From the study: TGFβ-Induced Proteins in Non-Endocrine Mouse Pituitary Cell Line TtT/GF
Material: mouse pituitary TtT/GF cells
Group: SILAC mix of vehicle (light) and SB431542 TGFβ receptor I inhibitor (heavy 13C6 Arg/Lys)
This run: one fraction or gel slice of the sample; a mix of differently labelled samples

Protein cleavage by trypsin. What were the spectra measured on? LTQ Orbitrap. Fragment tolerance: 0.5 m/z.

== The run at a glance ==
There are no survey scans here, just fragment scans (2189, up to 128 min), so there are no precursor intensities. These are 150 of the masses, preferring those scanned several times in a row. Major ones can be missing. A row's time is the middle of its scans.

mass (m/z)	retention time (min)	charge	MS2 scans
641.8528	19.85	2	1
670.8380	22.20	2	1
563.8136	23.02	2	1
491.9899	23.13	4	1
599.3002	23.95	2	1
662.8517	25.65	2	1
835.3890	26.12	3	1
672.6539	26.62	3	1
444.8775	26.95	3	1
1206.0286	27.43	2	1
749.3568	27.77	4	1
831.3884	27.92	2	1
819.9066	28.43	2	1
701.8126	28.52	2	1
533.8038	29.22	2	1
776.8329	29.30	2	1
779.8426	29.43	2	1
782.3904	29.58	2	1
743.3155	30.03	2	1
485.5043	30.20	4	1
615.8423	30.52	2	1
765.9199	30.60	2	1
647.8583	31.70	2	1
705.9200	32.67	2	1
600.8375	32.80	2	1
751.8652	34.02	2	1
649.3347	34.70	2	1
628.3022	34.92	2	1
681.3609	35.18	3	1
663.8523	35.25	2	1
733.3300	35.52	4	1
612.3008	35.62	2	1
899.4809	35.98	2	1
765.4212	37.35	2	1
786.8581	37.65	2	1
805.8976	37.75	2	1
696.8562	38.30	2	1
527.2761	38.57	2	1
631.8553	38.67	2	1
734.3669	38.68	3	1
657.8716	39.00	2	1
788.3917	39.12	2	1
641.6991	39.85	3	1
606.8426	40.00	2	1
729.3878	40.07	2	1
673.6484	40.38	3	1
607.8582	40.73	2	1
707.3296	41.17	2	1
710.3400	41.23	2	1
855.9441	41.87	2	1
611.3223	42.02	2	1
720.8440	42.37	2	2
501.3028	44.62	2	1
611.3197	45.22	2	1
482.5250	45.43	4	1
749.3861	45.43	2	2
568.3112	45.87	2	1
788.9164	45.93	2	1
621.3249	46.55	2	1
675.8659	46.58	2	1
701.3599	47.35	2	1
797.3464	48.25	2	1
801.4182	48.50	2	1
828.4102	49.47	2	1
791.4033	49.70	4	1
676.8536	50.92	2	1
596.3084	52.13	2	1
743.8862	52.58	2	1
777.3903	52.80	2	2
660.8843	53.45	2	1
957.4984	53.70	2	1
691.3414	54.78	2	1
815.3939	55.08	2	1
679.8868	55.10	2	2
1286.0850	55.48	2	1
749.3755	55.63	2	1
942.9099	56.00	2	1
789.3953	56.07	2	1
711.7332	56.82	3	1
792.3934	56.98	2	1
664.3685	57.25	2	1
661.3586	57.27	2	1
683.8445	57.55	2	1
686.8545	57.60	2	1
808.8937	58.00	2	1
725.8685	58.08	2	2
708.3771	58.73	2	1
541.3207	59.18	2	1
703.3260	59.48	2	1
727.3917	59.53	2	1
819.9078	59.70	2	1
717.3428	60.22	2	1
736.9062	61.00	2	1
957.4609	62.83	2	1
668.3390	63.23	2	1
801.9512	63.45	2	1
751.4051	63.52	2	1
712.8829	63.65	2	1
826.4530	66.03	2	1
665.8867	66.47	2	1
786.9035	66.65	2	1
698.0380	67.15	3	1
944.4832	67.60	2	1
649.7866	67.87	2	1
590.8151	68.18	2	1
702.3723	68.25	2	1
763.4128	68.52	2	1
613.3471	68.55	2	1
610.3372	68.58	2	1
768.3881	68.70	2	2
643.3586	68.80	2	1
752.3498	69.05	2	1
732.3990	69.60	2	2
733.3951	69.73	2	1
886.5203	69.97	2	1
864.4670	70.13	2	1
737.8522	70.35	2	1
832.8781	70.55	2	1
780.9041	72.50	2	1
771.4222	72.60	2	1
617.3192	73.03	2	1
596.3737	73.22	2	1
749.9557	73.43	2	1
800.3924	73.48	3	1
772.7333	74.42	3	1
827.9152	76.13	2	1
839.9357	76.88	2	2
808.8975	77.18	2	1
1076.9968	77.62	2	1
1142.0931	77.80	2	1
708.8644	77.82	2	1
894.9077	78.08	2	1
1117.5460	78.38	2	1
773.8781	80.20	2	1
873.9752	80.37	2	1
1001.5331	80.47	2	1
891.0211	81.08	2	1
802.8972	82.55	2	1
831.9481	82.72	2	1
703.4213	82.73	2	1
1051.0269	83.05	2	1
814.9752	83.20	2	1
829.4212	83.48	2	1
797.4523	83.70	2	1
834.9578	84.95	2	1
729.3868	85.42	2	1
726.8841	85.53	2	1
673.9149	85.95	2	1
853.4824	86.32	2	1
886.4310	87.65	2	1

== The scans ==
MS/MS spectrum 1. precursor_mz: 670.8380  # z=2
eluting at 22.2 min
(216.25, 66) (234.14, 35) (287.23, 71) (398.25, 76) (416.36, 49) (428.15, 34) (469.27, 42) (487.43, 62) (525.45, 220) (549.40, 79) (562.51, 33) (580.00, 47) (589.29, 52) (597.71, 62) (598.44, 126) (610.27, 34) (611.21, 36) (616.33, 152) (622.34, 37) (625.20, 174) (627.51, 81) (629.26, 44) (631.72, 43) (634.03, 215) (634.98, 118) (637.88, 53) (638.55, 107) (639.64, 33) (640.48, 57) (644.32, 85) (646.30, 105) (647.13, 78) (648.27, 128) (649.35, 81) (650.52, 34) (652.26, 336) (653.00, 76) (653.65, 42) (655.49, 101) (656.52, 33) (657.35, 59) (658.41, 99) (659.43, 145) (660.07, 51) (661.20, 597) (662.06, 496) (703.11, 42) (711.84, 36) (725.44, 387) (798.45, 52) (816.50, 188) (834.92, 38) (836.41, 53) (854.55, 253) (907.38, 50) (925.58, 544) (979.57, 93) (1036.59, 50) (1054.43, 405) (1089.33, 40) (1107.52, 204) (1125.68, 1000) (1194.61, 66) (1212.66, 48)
Suggested sequence: SKAEAESLYQSK
Certainty: 99%
Fragment ions:
1125.68  y10+
925.58  y8+
1054.43  y9+
725.44  y6+
854.55  y7+
525.45  y4+
1107.52  b10+
816.50  b8+
616.33  b6+
598.44  b6-H2O+
638.55  y5+
979.57  b9+
627.51  y11++
398.25  b4-H2O+
287.23  b3+
1194.61  b11+
487.43  b5+
798.45  b8-H2O+
1036.59  y9-H2O+
416.36  b4+
469.27  b5-H2O+
234.14  y2+
639.64  y5+ iso1

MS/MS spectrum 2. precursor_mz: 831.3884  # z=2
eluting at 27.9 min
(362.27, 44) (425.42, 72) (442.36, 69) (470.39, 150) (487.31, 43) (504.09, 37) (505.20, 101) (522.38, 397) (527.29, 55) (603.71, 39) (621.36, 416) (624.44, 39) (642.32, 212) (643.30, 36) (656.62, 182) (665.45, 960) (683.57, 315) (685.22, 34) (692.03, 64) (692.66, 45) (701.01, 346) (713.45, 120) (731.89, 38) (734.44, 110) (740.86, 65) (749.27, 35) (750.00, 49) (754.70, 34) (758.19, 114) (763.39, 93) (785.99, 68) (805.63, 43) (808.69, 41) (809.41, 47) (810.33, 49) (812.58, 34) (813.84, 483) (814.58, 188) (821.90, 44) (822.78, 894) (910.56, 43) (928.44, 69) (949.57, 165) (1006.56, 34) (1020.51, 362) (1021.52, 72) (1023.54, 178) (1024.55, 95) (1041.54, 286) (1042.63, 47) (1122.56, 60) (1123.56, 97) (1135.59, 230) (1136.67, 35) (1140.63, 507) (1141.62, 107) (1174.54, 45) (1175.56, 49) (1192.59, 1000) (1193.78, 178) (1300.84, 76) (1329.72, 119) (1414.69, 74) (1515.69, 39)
Suggested sequence: FNAHGDANTIVC[Carbamidomethyl]NTK
Certainty: 99%
Fragment ions:
1192.59  y11+
665.45  y12++
822.78  precursor-H2O++
1140.63  b11+
621.36  y5+
522.38  y4+
1020.51  y9+
701.01  y13++
1041.54  b10+
1135.59  y10+
642.32  b6+
656.62  y12-H2O++
1023.54  b10-H2O+
1193.78  y11+ iso1
949.57  y8+
470.39  b4+
713.45  b7+
1329.72  y12+
758.19  y14++
734.44  y6+
1141.62  b11+ iso1
505.20  y4-NH3+
1123.56  b11-NH3+
1414.69  b13+
1021.52  y9+ iso1
928.44  b9+
442.36  a4+
1122.56  b11-H2O+
527.29  b5+
810.33  b8-NH3+
1175.56  y11-NH3+
1042.63  b10+ iso1
809.41  b8-H2O+
1174.54  y11-H2O+
362.27  y3+
910.56  b9-H2O+
1515.69  b14+
624.44  b6-H2O+
643.30  b6+ iso1
1136.67  y10+ iso1

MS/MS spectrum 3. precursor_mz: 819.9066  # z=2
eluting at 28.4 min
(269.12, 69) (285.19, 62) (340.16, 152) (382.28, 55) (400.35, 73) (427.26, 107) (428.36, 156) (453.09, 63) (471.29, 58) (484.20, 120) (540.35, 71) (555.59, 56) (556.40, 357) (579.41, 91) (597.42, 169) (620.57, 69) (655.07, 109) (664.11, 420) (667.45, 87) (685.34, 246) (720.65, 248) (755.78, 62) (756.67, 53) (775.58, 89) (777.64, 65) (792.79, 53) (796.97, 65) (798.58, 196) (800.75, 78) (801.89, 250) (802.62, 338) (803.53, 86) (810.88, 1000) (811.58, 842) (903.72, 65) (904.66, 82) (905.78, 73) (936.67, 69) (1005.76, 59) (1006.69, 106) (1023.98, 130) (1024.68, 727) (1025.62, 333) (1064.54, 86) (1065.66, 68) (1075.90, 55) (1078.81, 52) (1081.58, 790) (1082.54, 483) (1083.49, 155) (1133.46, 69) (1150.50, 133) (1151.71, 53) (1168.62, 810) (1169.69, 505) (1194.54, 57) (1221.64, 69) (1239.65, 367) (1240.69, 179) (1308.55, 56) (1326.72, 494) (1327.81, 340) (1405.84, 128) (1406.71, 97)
Suggested sequence: AGAISASGPELEGAGHSK
Certainty: 99%
Fragment ions:
810.88  precursor-H2O++
1168.62  y12+
1081.58  y11+
1024.68  y10+
1169.69  y12+ iso1
1326.72  y14+
1082.54  y11+ iso1
664.11  y14++
1239.65  y13+
556.40  y6+
1327.81  y14+ iso1
1025.62  y10+ iso1
720.65  y15++
685.34  y7+
798.58  y8+
1240.69  y13+ iso1
597.42  b8-H2O+
428.36  y4+
1150.50  y12-H2O+
1405.84  b16+
655.07  y14-H2O++
1006.69  y10-H2O+
1406.71  b16+ iso1
775.58  y17-H2O++
667.45  y7-H2O+
1064.54  y11-NH3+
400.35  b5+
540.35  b7-H2O+
620.57  y13++
936.67  b11-H2O+
1221.64  y13-H2O+
285.19  a4+
471.29  b6+
1308.55  y14-H2O+
382.28  b5-H2O+

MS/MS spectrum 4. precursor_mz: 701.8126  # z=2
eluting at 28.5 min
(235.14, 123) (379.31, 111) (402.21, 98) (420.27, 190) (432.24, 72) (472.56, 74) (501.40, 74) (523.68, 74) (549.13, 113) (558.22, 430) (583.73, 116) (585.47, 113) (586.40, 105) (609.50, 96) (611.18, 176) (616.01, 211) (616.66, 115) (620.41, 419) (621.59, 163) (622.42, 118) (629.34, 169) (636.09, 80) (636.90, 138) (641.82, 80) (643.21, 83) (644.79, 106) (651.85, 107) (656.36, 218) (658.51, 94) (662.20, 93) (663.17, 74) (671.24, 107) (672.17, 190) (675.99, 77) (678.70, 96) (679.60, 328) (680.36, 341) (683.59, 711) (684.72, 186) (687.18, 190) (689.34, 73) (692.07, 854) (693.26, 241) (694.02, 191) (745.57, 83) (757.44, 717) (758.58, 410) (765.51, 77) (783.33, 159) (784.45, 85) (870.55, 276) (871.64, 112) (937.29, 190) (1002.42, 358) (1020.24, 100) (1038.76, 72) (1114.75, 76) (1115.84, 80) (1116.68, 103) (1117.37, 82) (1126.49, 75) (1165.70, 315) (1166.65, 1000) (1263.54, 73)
Suggested sequence: TANDMIHAENMR
Certainty: 99%
Fragment ions:
757.44  y6+
620.41  y5+
758.58  y6+ iso1
870.55  y7+
616.01  y10++
420.27  y3+
629.34  b6-NH3+
621.59  y5+ iso1
783.33  b7+
871.64  y7+ iso1
379.31  y6++
1116.68  y9+
402.21  b4+
784.45  b7+ iso1
765.51  b7-H2O+
501.40  y8++

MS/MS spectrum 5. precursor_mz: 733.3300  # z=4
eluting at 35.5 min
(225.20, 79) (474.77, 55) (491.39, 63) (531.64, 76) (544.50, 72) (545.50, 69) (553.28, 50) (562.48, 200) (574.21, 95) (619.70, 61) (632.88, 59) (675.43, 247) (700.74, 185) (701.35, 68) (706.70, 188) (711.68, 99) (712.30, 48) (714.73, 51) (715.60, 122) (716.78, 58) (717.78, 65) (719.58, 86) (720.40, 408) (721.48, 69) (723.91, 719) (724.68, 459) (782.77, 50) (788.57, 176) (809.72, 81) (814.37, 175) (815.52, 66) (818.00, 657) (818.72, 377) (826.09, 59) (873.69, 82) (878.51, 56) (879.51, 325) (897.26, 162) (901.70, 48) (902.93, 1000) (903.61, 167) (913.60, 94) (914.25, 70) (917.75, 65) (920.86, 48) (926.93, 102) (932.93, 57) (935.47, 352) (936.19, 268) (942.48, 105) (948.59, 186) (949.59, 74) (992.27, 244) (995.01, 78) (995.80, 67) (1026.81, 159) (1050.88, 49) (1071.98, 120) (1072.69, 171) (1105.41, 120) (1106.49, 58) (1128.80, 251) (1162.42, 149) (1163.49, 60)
Suggested sequence: SHAC[Carbamidomethyl]ENDQYGK[Label:13C(6)]PGGC[Carbamidomethyl]SDIC[Carbamidomethyl]LLANSHK[Label:13C(6)]
Certainty: 99%
Fragment ions:
902.93  y24+++
818.00  y15++
935.47  b17++
879.51  y23+++
1128.80  b20++
675.43  y6+
992.27  b18++
562.48  y5+
706.70  y19+++
948.59  y8+
788.57  y7+
814.37  b7+
1162.42  b10+
1105.41  b9+
1071.98  b19++
942.48  b8+
913.60  y17++
225.20  b2+
995.01  y18++
949.59  y8+ iso1
815.52  b7+ iso1
491.39  y4+
1163.49  b10+ iso1
1106.49  b9+ iso1
553.28  b9++

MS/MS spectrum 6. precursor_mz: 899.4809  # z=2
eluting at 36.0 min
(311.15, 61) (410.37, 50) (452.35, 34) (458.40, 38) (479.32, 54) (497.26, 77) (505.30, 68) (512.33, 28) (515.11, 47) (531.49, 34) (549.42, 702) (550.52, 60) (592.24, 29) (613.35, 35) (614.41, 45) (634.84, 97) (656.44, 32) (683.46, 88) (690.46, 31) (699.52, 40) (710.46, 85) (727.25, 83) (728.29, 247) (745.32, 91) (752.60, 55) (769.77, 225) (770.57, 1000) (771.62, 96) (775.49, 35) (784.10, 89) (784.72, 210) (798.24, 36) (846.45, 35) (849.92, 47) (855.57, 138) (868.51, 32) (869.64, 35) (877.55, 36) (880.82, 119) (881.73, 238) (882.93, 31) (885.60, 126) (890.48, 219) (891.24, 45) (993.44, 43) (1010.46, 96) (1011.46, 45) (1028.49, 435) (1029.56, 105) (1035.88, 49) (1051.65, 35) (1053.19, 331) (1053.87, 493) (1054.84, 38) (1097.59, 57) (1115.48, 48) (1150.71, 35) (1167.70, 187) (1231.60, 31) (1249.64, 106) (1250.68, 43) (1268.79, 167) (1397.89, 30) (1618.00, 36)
Suggested sequence: VMLGETNPADSK[Label:13C(6)]PGTIR[Label:13C(6)]
Certainty: 99%
Fragment ions:
770.57  y7+
549.42  y5+
1053.87  y10+
1028.49  b10+
728.29  b7-NH3+
890.48  precursor-H2O++
784.72  y15++
1167.70  y11+
1268.79  y12+
885.60  y8+
1249.64  b12+
1029.56  b10+ iso1
634.84  y12++
771.62  y7+ iso1
1010.46  b10-H2O+
745.32  b7+
683.46  y6+
727.25  b7-H2O+
550.52  y5+ iso1
1097.59  b11-H2O+
752.60  y7-H2O+
1115.48  b11+
849.92  y16++
699.52  y13++
1054.84  y10+ iso1
1618.00  b16+
1150.71  y11-NH3+
775.49  y15-H2O++
613.35  b6-H2O+
531.49  y5-H2O+
452.35  y4+
868.51  y8-NH3+
1231.60  b12-H2O+
1397.89  y13+
512.33  b5-H2O+

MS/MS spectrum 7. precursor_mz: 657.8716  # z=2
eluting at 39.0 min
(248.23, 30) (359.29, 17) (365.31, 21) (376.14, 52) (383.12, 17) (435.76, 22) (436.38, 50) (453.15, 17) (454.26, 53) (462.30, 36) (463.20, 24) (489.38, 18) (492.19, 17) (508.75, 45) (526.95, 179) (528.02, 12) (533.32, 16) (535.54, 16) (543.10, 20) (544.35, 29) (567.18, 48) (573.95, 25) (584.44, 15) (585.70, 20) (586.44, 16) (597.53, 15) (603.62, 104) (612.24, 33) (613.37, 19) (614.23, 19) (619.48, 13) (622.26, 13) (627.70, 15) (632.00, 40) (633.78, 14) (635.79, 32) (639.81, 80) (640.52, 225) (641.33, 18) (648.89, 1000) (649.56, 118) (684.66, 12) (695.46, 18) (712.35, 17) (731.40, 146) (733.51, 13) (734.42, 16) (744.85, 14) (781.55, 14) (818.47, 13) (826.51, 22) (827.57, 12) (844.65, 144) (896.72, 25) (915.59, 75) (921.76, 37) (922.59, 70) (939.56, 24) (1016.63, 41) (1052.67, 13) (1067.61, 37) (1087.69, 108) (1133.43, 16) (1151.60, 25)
Suggested sequence: QVATALQNLQTK
Certainty: 99%
Fragment ions:
648.89  precursor-H2O++
731.40  y6+
844.65  y7+
1087.69  y10+
915.59  y8+
922.59  b9-NH3+
454.26  b5-NH3+
376.14  y3+
1016.63  y9+
1067.61  b10+
248.23  y2+
544.35  y10++
1151.60  b11-NH3+
939.56  b9+
489.38  y4+
584.44  b6+

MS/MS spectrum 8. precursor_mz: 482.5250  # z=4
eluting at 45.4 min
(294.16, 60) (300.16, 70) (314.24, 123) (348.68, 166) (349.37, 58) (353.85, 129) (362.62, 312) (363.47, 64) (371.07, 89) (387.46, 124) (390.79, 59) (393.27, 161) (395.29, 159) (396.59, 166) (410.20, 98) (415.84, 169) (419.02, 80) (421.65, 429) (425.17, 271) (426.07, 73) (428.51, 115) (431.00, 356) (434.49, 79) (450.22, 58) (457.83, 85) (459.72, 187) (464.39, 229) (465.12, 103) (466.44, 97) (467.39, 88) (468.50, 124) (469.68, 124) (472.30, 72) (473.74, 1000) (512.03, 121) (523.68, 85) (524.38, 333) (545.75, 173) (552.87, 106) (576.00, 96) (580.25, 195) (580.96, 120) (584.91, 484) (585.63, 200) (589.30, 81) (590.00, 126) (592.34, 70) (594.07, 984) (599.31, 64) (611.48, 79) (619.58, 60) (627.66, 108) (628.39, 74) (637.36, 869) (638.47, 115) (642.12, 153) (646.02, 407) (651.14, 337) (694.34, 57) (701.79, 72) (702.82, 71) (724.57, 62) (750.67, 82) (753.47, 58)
Suggested sequence: K[Label:13C(6)]HLEINPDHSIIETLR[Label:13C(6)]
Certainty: 99%
Fragment ions:
594.07  y10++
637.36  y5+
646.02  b11++
431.00  b11+++
651.14  y11++
524.38  y4+
395.29  y3+
314.24  b5++
638.47  y5+ iso1
750.67  y6+
589.30  b10++
294.16  y2+

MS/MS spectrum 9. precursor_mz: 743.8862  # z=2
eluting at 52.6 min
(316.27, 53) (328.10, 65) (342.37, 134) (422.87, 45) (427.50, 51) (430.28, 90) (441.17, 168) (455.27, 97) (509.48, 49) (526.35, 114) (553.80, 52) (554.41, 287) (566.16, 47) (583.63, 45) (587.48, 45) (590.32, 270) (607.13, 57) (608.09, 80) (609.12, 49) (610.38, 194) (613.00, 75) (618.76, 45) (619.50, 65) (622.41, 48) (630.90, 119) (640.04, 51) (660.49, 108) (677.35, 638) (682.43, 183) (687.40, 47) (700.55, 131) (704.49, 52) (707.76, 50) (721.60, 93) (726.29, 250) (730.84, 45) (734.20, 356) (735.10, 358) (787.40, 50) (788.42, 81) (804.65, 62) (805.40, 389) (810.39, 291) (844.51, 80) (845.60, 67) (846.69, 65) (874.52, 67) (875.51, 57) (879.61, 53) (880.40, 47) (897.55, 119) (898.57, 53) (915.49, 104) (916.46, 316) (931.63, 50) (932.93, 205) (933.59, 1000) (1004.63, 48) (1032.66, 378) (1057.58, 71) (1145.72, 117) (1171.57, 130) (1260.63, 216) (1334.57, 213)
Suggested sequence: LLDLVQQSC[Carbamidomethyl]NYK[Label:13C(6)]
Certainty: 99%
Fragment ions:
933.59  y7+
677.35  y5+
805.40  y6+
1032.66  y8+
735.10  precursor-H2O++
916.46  y7-NH3+
810.39  b7+
554.41  b5+
590.32  y4+
1260.63  y10+
1334.57  b11+
682.43  b6+
342.37  b3+
1171.57  b10+
897.55  b8+
630.90  y10++
1145.72  y9+
526.35  a5+
915.49  y7-H2O+
455.27  b4+
430.28  y3+
788.42  y6-NH3+
1057.58  b9+
879.61  b8-H2O+
316.27  y2+
898.57  b8+ iso1
787.40  y6-H2O+
687.40  y11++

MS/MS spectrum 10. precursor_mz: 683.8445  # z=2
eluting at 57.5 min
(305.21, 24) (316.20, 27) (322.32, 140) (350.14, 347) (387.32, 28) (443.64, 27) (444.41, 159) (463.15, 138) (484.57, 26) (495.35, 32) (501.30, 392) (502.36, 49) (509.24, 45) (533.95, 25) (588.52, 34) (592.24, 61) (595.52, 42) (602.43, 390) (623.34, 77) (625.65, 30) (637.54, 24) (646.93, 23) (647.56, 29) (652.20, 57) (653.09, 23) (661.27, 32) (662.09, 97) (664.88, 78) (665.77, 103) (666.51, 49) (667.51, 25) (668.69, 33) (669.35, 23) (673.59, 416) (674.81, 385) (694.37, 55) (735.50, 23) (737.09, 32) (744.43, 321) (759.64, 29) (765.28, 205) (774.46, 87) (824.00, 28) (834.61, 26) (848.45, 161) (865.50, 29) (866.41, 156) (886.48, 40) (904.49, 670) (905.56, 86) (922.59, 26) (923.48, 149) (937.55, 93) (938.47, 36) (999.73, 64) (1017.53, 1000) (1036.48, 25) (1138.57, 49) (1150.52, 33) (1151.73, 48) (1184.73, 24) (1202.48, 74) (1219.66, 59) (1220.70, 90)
Suggested sequence: YWLC[Carbamidomethyl]AATGPSIK
Certainty: 99%
Fragment ions:
1017.53  y10+
904.49  y9+
673.59  y7+
501.30  y5+
602.43  y6+
350.14  b2+
744.43  y8+
765.28  b6+
848.45  b7-H2O+
444.41  y4+
866.41  b7+
923.48  b8+
322.32  a2+
463.15  b3+
1220.70  b11+
905.56  y9+ iso1
623.34  b4+
694.37  b5+
502.36  y5+ iso1
886.48  y9-H2O+

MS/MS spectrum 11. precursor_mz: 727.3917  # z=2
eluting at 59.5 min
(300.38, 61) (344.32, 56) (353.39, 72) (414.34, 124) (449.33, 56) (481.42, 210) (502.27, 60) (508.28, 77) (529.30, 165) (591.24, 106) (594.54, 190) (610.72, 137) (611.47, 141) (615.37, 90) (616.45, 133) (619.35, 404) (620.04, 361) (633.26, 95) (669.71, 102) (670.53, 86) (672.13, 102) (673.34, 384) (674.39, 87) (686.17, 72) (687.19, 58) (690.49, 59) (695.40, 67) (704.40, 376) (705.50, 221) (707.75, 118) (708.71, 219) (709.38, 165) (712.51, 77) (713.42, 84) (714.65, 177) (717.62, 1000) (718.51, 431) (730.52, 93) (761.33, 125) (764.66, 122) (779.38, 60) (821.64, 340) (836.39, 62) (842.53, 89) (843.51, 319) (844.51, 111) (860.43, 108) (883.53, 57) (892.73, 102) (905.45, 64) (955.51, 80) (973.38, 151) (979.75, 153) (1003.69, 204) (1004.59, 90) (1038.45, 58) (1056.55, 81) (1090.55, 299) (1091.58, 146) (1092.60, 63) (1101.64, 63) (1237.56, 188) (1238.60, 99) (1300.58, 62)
Suggested sequence: TMLESAGGLIQTAR[Label:13C(6)]
Certainty: 99%
Fragment ions:
821.64  y8+
481.42  y4+
594.54  y5+
979.75  y10+
611.47  y12++
764.66  y7+
860.43  b9+
892.73  y9+
633.26  b6+
615.37  b6-H2O+
842.53  b9-H2O+
955.51  b10-H2O+
353.39  y3+
1101.64  b11+

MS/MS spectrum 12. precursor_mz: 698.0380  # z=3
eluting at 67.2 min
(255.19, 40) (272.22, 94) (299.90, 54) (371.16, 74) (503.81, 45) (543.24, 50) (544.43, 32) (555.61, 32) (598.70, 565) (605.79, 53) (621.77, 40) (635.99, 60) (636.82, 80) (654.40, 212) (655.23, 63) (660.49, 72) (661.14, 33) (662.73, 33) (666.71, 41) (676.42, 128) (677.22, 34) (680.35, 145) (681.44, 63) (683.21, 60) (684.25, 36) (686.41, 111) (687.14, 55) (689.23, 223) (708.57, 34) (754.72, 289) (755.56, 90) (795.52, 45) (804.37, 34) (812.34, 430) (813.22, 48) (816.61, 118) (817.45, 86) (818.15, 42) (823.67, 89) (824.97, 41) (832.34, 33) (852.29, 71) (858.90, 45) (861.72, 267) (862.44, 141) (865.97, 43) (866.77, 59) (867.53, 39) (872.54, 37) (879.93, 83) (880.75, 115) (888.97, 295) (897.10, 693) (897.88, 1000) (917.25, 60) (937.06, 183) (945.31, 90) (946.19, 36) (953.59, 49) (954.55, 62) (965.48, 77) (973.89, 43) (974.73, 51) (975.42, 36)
Suggested sequence: WLAVDHENVRPDMVLLGK
Certainty: 99%
Fragment ions:
897.10  y16++
598.70  y16+++
812.34  y14++
754.72  y13++
861.72  y15++
272.22  a2+
945.31  b16++
879.93  b15-NH3++ or b15-H2O++
965.48  b8+
371.16  b3+
660.49  y6+
953.59  y17++
872.54  y8+

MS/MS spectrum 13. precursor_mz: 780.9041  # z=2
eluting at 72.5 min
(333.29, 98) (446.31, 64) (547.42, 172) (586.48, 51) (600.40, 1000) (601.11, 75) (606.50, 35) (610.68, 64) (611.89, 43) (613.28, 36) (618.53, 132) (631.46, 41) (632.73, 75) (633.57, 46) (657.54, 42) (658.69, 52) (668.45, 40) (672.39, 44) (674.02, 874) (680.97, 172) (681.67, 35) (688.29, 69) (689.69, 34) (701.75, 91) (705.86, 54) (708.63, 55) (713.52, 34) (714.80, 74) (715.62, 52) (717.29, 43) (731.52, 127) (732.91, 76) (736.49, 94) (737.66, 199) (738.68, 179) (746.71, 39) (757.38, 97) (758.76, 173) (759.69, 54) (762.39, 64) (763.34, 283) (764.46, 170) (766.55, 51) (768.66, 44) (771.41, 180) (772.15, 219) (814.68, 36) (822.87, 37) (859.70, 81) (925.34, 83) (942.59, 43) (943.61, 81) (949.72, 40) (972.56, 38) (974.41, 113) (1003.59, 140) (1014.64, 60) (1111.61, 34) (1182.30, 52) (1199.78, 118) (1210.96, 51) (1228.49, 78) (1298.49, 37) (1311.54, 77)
Suggested sequence: VDFPQDQLATLTGR
Certainty: 99%
Fragment ions:
600.40  y11++
674.02  y12++
772.15  precursor-H2O++
547.42  y5+
618.53  y6+
731.52  y7+
1199.78  y11+
974.41  y9+
333.29  y3+
925.34  b8-H2O+
943.61  b8+
859.70  y8+
446.31  y4+
1014.64  b9+
713.52  y7-H2O+

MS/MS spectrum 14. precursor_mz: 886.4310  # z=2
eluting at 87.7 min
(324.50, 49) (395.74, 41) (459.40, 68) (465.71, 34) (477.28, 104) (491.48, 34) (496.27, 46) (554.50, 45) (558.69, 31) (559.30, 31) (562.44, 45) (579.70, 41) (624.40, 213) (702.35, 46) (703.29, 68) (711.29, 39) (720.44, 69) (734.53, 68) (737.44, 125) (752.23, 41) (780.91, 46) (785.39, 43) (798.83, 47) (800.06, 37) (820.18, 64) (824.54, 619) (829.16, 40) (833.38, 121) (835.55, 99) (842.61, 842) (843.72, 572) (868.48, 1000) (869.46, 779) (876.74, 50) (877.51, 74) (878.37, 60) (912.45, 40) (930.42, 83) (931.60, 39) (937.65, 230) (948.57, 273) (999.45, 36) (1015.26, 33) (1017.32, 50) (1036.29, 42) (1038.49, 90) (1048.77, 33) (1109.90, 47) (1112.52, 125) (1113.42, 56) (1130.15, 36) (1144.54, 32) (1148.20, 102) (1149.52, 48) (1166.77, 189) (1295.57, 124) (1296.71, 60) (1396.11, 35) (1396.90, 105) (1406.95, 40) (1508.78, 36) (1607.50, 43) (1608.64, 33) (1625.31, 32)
Suggested sequence: DPYTEQTISLFQAMK
Certainty: 99%
Fragment ions:
824.54  y7+
948.57  b8+
937.65  y8+
624.40  y5+
1166.77  y10+
737.44  y6+
1295.57  b11+ or y11+
1396.90  y12+
477.28  b4+ or y4+
835.55  b7+
1038.49  y9+
930.42  b8-H2O+
877.51  precursor-H2O++
720.44  y6-NH3+
734.53  b6+
829.16  y14++

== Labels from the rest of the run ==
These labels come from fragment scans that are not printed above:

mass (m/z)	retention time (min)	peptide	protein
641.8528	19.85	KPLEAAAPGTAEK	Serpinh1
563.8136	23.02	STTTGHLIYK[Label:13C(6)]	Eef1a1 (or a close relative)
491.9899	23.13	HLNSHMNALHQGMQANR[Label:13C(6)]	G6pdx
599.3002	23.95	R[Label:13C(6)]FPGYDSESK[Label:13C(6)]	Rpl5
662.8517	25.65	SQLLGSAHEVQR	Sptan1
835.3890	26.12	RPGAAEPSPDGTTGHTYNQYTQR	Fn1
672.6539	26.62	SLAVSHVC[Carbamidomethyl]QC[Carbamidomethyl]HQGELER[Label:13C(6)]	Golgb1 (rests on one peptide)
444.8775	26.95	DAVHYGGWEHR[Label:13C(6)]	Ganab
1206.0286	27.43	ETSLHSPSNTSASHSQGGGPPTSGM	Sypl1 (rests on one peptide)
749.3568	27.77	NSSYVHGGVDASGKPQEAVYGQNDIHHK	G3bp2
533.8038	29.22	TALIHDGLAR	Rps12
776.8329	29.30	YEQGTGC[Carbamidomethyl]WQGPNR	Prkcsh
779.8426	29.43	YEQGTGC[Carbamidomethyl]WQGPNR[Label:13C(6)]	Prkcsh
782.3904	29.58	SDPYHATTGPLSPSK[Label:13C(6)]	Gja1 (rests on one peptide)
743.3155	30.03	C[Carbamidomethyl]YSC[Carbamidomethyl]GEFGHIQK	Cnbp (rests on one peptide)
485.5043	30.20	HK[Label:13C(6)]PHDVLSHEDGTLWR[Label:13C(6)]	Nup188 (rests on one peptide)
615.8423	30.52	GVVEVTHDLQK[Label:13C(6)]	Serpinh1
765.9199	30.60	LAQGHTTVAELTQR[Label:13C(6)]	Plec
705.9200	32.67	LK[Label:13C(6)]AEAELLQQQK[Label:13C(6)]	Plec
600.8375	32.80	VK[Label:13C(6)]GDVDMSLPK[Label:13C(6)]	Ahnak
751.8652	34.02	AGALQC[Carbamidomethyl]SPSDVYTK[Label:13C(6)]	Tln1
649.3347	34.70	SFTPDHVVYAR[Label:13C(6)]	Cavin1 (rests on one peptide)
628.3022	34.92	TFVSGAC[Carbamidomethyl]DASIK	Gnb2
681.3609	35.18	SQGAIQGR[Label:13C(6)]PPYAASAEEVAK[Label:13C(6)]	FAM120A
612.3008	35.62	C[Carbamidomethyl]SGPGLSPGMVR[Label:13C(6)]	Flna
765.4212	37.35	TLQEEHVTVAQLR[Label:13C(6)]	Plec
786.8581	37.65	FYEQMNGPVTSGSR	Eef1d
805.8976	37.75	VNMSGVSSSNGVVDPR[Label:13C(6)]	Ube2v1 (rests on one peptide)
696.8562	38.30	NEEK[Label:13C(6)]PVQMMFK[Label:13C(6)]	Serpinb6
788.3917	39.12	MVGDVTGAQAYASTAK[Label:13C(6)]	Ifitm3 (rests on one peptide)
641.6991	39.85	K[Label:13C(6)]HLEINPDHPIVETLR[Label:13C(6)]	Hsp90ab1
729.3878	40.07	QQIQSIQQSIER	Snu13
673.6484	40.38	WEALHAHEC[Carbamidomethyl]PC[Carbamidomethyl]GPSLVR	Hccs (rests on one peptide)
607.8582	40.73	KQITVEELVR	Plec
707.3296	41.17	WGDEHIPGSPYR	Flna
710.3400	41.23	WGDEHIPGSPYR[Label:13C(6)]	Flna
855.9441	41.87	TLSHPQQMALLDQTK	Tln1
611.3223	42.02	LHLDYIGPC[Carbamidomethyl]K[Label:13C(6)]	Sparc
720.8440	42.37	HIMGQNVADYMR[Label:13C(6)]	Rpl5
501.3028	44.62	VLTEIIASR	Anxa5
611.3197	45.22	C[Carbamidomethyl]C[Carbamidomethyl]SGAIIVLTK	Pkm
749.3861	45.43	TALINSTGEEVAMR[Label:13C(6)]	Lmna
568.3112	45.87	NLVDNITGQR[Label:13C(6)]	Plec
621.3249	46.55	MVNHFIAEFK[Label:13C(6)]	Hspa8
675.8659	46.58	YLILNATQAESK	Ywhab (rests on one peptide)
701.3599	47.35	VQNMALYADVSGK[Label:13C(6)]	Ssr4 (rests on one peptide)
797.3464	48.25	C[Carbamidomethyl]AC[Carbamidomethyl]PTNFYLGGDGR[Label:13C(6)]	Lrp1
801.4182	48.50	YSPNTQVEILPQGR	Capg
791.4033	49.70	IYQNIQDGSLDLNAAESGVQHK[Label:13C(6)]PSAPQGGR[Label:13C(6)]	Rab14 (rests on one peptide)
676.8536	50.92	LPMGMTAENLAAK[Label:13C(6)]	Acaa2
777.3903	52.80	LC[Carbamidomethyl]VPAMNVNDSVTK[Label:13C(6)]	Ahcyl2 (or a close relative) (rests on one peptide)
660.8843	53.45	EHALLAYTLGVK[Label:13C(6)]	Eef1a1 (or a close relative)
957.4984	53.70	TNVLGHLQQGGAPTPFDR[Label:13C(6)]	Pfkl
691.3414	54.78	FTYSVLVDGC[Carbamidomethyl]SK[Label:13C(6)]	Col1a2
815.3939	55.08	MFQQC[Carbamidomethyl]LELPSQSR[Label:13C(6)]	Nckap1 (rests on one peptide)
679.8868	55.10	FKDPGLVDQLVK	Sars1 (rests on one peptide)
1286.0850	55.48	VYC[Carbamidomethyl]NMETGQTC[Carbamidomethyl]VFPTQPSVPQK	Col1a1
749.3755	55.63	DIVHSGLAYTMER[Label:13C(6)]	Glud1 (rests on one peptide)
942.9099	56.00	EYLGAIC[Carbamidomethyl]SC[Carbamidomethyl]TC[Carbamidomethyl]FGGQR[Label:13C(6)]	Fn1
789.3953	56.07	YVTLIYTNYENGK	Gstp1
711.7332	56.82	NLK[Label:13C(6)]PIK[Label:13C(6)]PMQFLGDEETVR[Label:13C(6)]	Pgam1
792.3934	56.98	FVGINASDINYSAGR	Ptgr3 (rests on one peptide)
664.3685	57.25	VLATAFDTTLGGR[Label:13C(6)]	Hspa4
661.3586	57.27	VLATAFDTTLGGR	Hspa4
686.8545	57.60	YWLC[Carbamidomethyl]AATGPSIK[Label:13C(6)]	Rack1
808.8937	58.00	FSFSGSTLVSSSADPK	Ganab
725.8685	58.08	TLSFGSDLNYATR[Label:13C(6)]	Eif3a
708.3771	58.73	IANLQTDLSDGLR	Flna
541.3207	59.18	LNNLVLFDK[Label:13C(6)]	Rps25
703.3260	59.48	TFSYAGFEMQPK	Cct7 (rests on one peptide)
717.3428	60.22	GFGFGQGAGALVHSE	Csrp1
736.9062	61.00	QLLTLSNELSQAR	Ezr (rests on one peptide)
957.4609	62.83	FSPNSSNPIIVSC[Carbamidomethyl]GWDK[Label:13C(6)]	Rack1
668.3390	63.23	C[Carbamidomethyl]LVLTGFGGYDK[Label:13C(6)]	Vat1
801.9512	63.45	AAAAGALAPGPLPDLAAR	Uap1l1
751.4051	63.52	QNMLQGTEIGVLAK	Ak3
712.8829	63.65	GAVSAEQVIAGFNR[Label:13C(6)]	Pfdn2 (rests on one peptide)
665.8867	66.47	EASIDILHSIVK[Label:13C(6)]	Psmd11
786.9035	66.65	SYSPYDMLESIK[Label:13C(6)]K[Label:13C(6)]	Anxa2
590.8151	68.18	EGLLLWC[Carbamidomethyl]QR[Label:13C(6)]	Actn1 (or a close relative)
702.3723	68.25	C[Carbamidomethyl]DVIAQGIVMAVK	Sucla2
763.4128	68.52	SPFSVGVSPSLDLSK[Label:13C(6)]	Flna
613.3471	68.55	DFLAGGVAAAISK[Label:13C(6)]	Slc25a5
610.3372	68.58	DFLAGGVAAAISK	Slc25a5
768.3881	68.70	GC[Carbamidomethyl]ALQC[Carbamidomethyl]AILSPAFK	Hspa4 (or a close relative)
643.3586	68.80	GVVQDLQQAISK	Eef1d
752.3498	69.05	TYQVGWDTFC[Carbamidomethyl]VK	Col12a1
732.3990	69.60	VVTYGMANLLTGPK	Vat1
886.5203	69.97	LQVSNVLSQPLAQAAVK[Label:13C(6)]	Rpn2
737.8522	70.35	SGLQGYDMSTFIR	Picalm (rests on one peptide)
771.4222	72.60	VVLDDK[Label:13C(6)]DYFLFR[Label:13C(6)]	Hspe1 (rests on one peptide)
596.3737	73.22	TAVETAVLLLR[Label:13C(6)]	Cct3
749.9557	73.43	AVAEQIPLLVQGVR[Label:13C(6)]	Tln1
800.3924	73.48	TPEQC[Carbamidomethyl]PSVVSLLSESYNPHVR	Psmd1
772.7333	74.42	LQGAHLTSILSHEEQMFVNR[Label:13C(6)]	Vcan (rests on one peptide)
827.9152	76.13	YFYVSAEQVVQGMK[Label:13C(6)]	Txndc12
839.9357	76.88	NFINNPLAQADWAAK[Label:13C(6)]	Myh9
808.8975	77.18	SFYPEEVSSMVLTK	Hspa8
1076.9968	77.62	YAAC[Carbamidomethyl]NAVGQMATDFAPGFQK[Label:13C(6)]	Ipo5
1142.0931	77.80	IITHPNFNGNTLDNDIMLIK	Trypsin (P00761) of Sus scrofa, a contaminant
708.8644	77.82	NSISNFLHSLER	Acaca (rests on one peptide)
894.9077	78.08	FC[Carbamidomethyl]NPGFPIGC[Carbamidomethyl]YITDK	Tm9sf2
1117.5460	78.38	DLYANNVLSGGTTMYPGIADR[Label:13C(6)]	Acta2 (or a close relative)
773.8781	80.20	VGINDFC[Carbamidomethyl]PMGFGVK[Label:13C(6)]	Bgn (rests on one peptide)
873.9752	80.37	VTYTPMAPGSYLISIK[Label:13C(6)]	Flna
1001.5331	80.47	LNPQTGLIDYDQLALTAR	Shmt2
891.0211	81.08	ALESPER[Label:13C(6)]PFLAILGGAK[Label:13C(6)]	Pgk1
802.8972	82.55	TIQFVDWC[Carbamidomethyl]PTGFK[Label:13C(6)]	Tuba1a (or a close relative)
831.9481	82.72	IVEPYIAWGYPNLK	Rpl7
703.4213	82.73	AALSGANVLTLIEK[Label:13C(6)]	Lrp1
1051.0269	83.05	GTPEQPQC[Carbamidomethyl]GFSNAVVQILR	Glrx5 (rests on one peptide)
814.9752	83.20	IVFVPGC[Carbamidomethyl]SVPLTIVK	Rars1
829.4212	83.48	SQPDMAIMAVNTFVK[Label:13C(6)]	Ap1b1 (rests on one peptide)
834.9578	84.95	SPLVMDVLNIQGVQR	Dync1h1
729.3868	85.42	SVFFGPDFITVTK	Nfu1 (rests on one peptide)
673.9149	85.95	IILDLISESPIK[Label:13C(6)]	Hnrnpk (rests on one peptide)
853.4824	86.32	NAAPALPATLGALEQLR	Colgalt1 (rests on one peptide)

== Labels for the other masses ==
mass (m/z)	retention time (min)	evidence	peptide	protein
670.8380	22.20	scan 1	SKAEAESLYQSK	KRT1 of Homo sapiens (or a close relative), a contaminant
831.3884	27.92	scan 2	FNAHGDANTIVC[Carbamidomethyl]NTK	Lgals1
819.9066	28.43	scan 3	AGAISASGPELEGAGHSK	Ahnak
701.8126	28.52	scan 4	TANDMIHAENMR	Msn
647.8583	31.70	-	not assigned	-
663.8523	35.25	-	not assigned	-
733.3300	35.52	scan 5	SHAC[Carbamidomethyl]ENDQYGK[Label:13C(6)]PGGC[Carbamidomethyl]SDIC[Carbamidomethyl]LLANSHK[Label:13C(6)]	Lrp1
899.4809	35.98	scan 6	VMLGETNPADSK[Label:13C(6)]PGTIR[Label:13C(6)]	Nme1 (or a close relative)
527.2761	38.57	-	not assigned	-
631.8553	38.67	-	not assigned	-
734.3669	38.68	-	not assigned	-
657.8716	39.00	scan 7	QVATALQNLQTK	Vcl
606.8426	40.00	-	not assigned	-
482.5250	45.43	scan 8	K[Label:13C(6)]HLEINPDHSIIETLR[Label:13C(6)]	Hsp90aa1
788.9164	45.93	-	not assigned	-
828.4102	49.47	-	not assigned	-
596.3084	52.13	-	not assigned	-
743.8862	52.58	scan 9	LLDLVQQSC[Carbamidomethyl]NYK[Label:13C(6)]	Snu13
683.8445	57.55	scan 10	YWLC[Carbamidomethyl]AATGPSIK	Rack1
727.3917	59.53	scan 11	TMLESAGGLIQTAR[Label:13C(6)]	Tln1
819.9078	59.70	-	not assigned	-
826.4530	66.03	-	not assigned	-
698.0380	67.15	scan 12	WLAVDHENVRPDMVLLGK	Oat
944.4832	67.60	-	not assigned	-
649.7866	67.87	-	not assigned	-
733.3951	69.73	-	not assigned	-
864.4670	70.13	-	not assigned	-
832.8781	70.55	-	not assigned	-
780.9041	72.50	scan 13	VDFPQDQLATLTGR	Mdh2
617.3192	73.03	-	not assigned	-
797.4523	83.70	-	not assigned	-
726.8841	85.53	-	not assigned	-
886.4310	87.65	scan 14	DPYTEQTISLFQAMK	Plec

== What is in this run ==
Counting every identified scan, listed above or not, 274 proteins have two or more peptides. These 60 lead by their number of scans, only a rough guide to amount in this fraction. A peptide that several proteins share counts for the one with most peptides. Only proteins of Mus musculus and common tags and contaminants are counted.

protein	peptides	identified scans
Plectin (Plec, Q9QXS1)	34	49
Filamin-A (Flna, Q8BTM8)	29	45
Fibronectin (Fn1, P11276)	23	30
Histone H4 (H4c1, P62806)	4	25
Filamin-B (Flnb, Q80X90)	14	22
Talin-1 (Tln1, P26039)	11	19
AHNAK nucleoprotein (Ahnak, E9Q616)	11	16
Phosphoglycerate kinase 1 (Pgk1, P09411)	10	16
Prolow-density lipoprotein receptor-related protein 1 (Lrp1, Q91ZX7)	9	16
Myosin-9 (Myh9, Q8VDD5)	9	15
Tubulin beta-4B chain (Tubb4b, P68372)	10	14
Heat shock cognate 71 kDa protein (Hspa8, P63017)	7	14
Prelamin-A/C (Lmna, P48678)	9	13
Alpha-actinin-1 (Actn1, Q7TPR4)	8	13
Actin, cytoplasmic 2 (Actg1, P63260) (or a close relative)	8	12
Spectrin alpha chain, non-erythrocytic 1 (Sptan1, P16546)	8	12
Collagen alpha-1(I) chain (Col1a1, P11087)	9	11
Serpin H1 (Serpinh1, P19324)	7	11
Alpha-enolase (Eno1, P17182)	6	11
Stress-70 protein, mitochondrial (Hspa9, P38647)	9	10
Vimentin (Vim, P20152)	6	10
Tubulin alpha-1A chain (Tuba1a, P68369) (or a close relative)	6	10
Heat shock protein HSP 90-alpha (Hsp90aa1, P07901)	5	10
Clathrin heavy chain 1 (Cltc, Q68FD5)	9	9
Elongation factor 1-alpha 1 (Eef1a1, P10126)	7	9
Vinculin (Vcl, Q64727)	7	9
Endoplasmic reticulum chaperone BiP (Hspa5, P20029)	7	9
Pyruvate kinase PKM (Pkm, P52480)	6	9
Spectrin beta chain, non-erythrocytic 1 (Sptbn1, Q62261)	5	9
Endoplasmin (Hsp90b1, P08113)	4	9
Collagen alpha-2(I) chain (Col1a2, Q01149)	7	8
Glyceraldehyde-3-phosphate dehydrogenase (Gapdh, P16858)	6	8
Elongation factor 1-delta (Eef1d, P57776)	5	8
Moesin (Msn, P26041)	5	8
ATP synthase F(1) complex catalytic subunit beta, mitochondrial (Atp5f1b, P56480)	5	8
Synaptic vesicle membrane protein VAT-1 homolog (Vat1, Q62465)	4	8
Elongation factor 2 (Eef2, P58252)	6	7
Cytoplasmic dynein 1 heavy chain 1 (Dync1h1, Q9JHU4)	6	7
Filamin-C (Flnc, Q8VHX6)	5	7
Aconitate hydratase, mitochondrial (Aco2, Q99KI0)	5	7
Annexin A2 (Anxa2, P07356)	5	7
Glucose-6-phosphate isomerase (Gpi, P06745)	5	7
Importin-5 (Ipo5, Q8BKC5)	4	7
Large ribosomal subunit protein eL8 (Rpl7a, P12970)	4	7
Basement membrane-specific heparan sulfate proteoglycan core protein (Hspg2, Q05793)	4	7
High mobility group protein B1 (Hmgb1, P63158)	3	7
Large ribosomal subunit protein uL18 (Rpl5, P47962)	3	7
Fibulin-2 (Fbln2, P37889)	5	6
Large ribosomal subunit protein uL4 (Rpl4, Q9D8E6)	4	6
Protein disulfide-isomerase (P4hb, P09103)	4	6
Staphylococcal nuclease domain-containing protein 1 (Snd1, Q78PY7)	4	6
Triosephosphate isomerase (Tpi1, P17751)	4	6
Dihydropyrimidinase-like 3 (Dpysl3, E9PWE8)	4	6
ATP-dependent 6-phosphofructokinase, liver type (Pfkl, P12382)	3	6
Large ribosomal subunit protein uL11 (Rpl12, P35979)	3	6
Calpain-2 catalytic subunit (Capn2, O08529)	3	6
Annexin A1 (Anxa1, P10107)	3	6
Threonine--tRNA ligase 1, cytoplasmic (Tars1, Q9D0R2)	3	6
CTP synthase 1 (Ctps1, P70698)	3	6
Heat shock 70 kDa protein 4 (Hspa4, Q61316)	3	6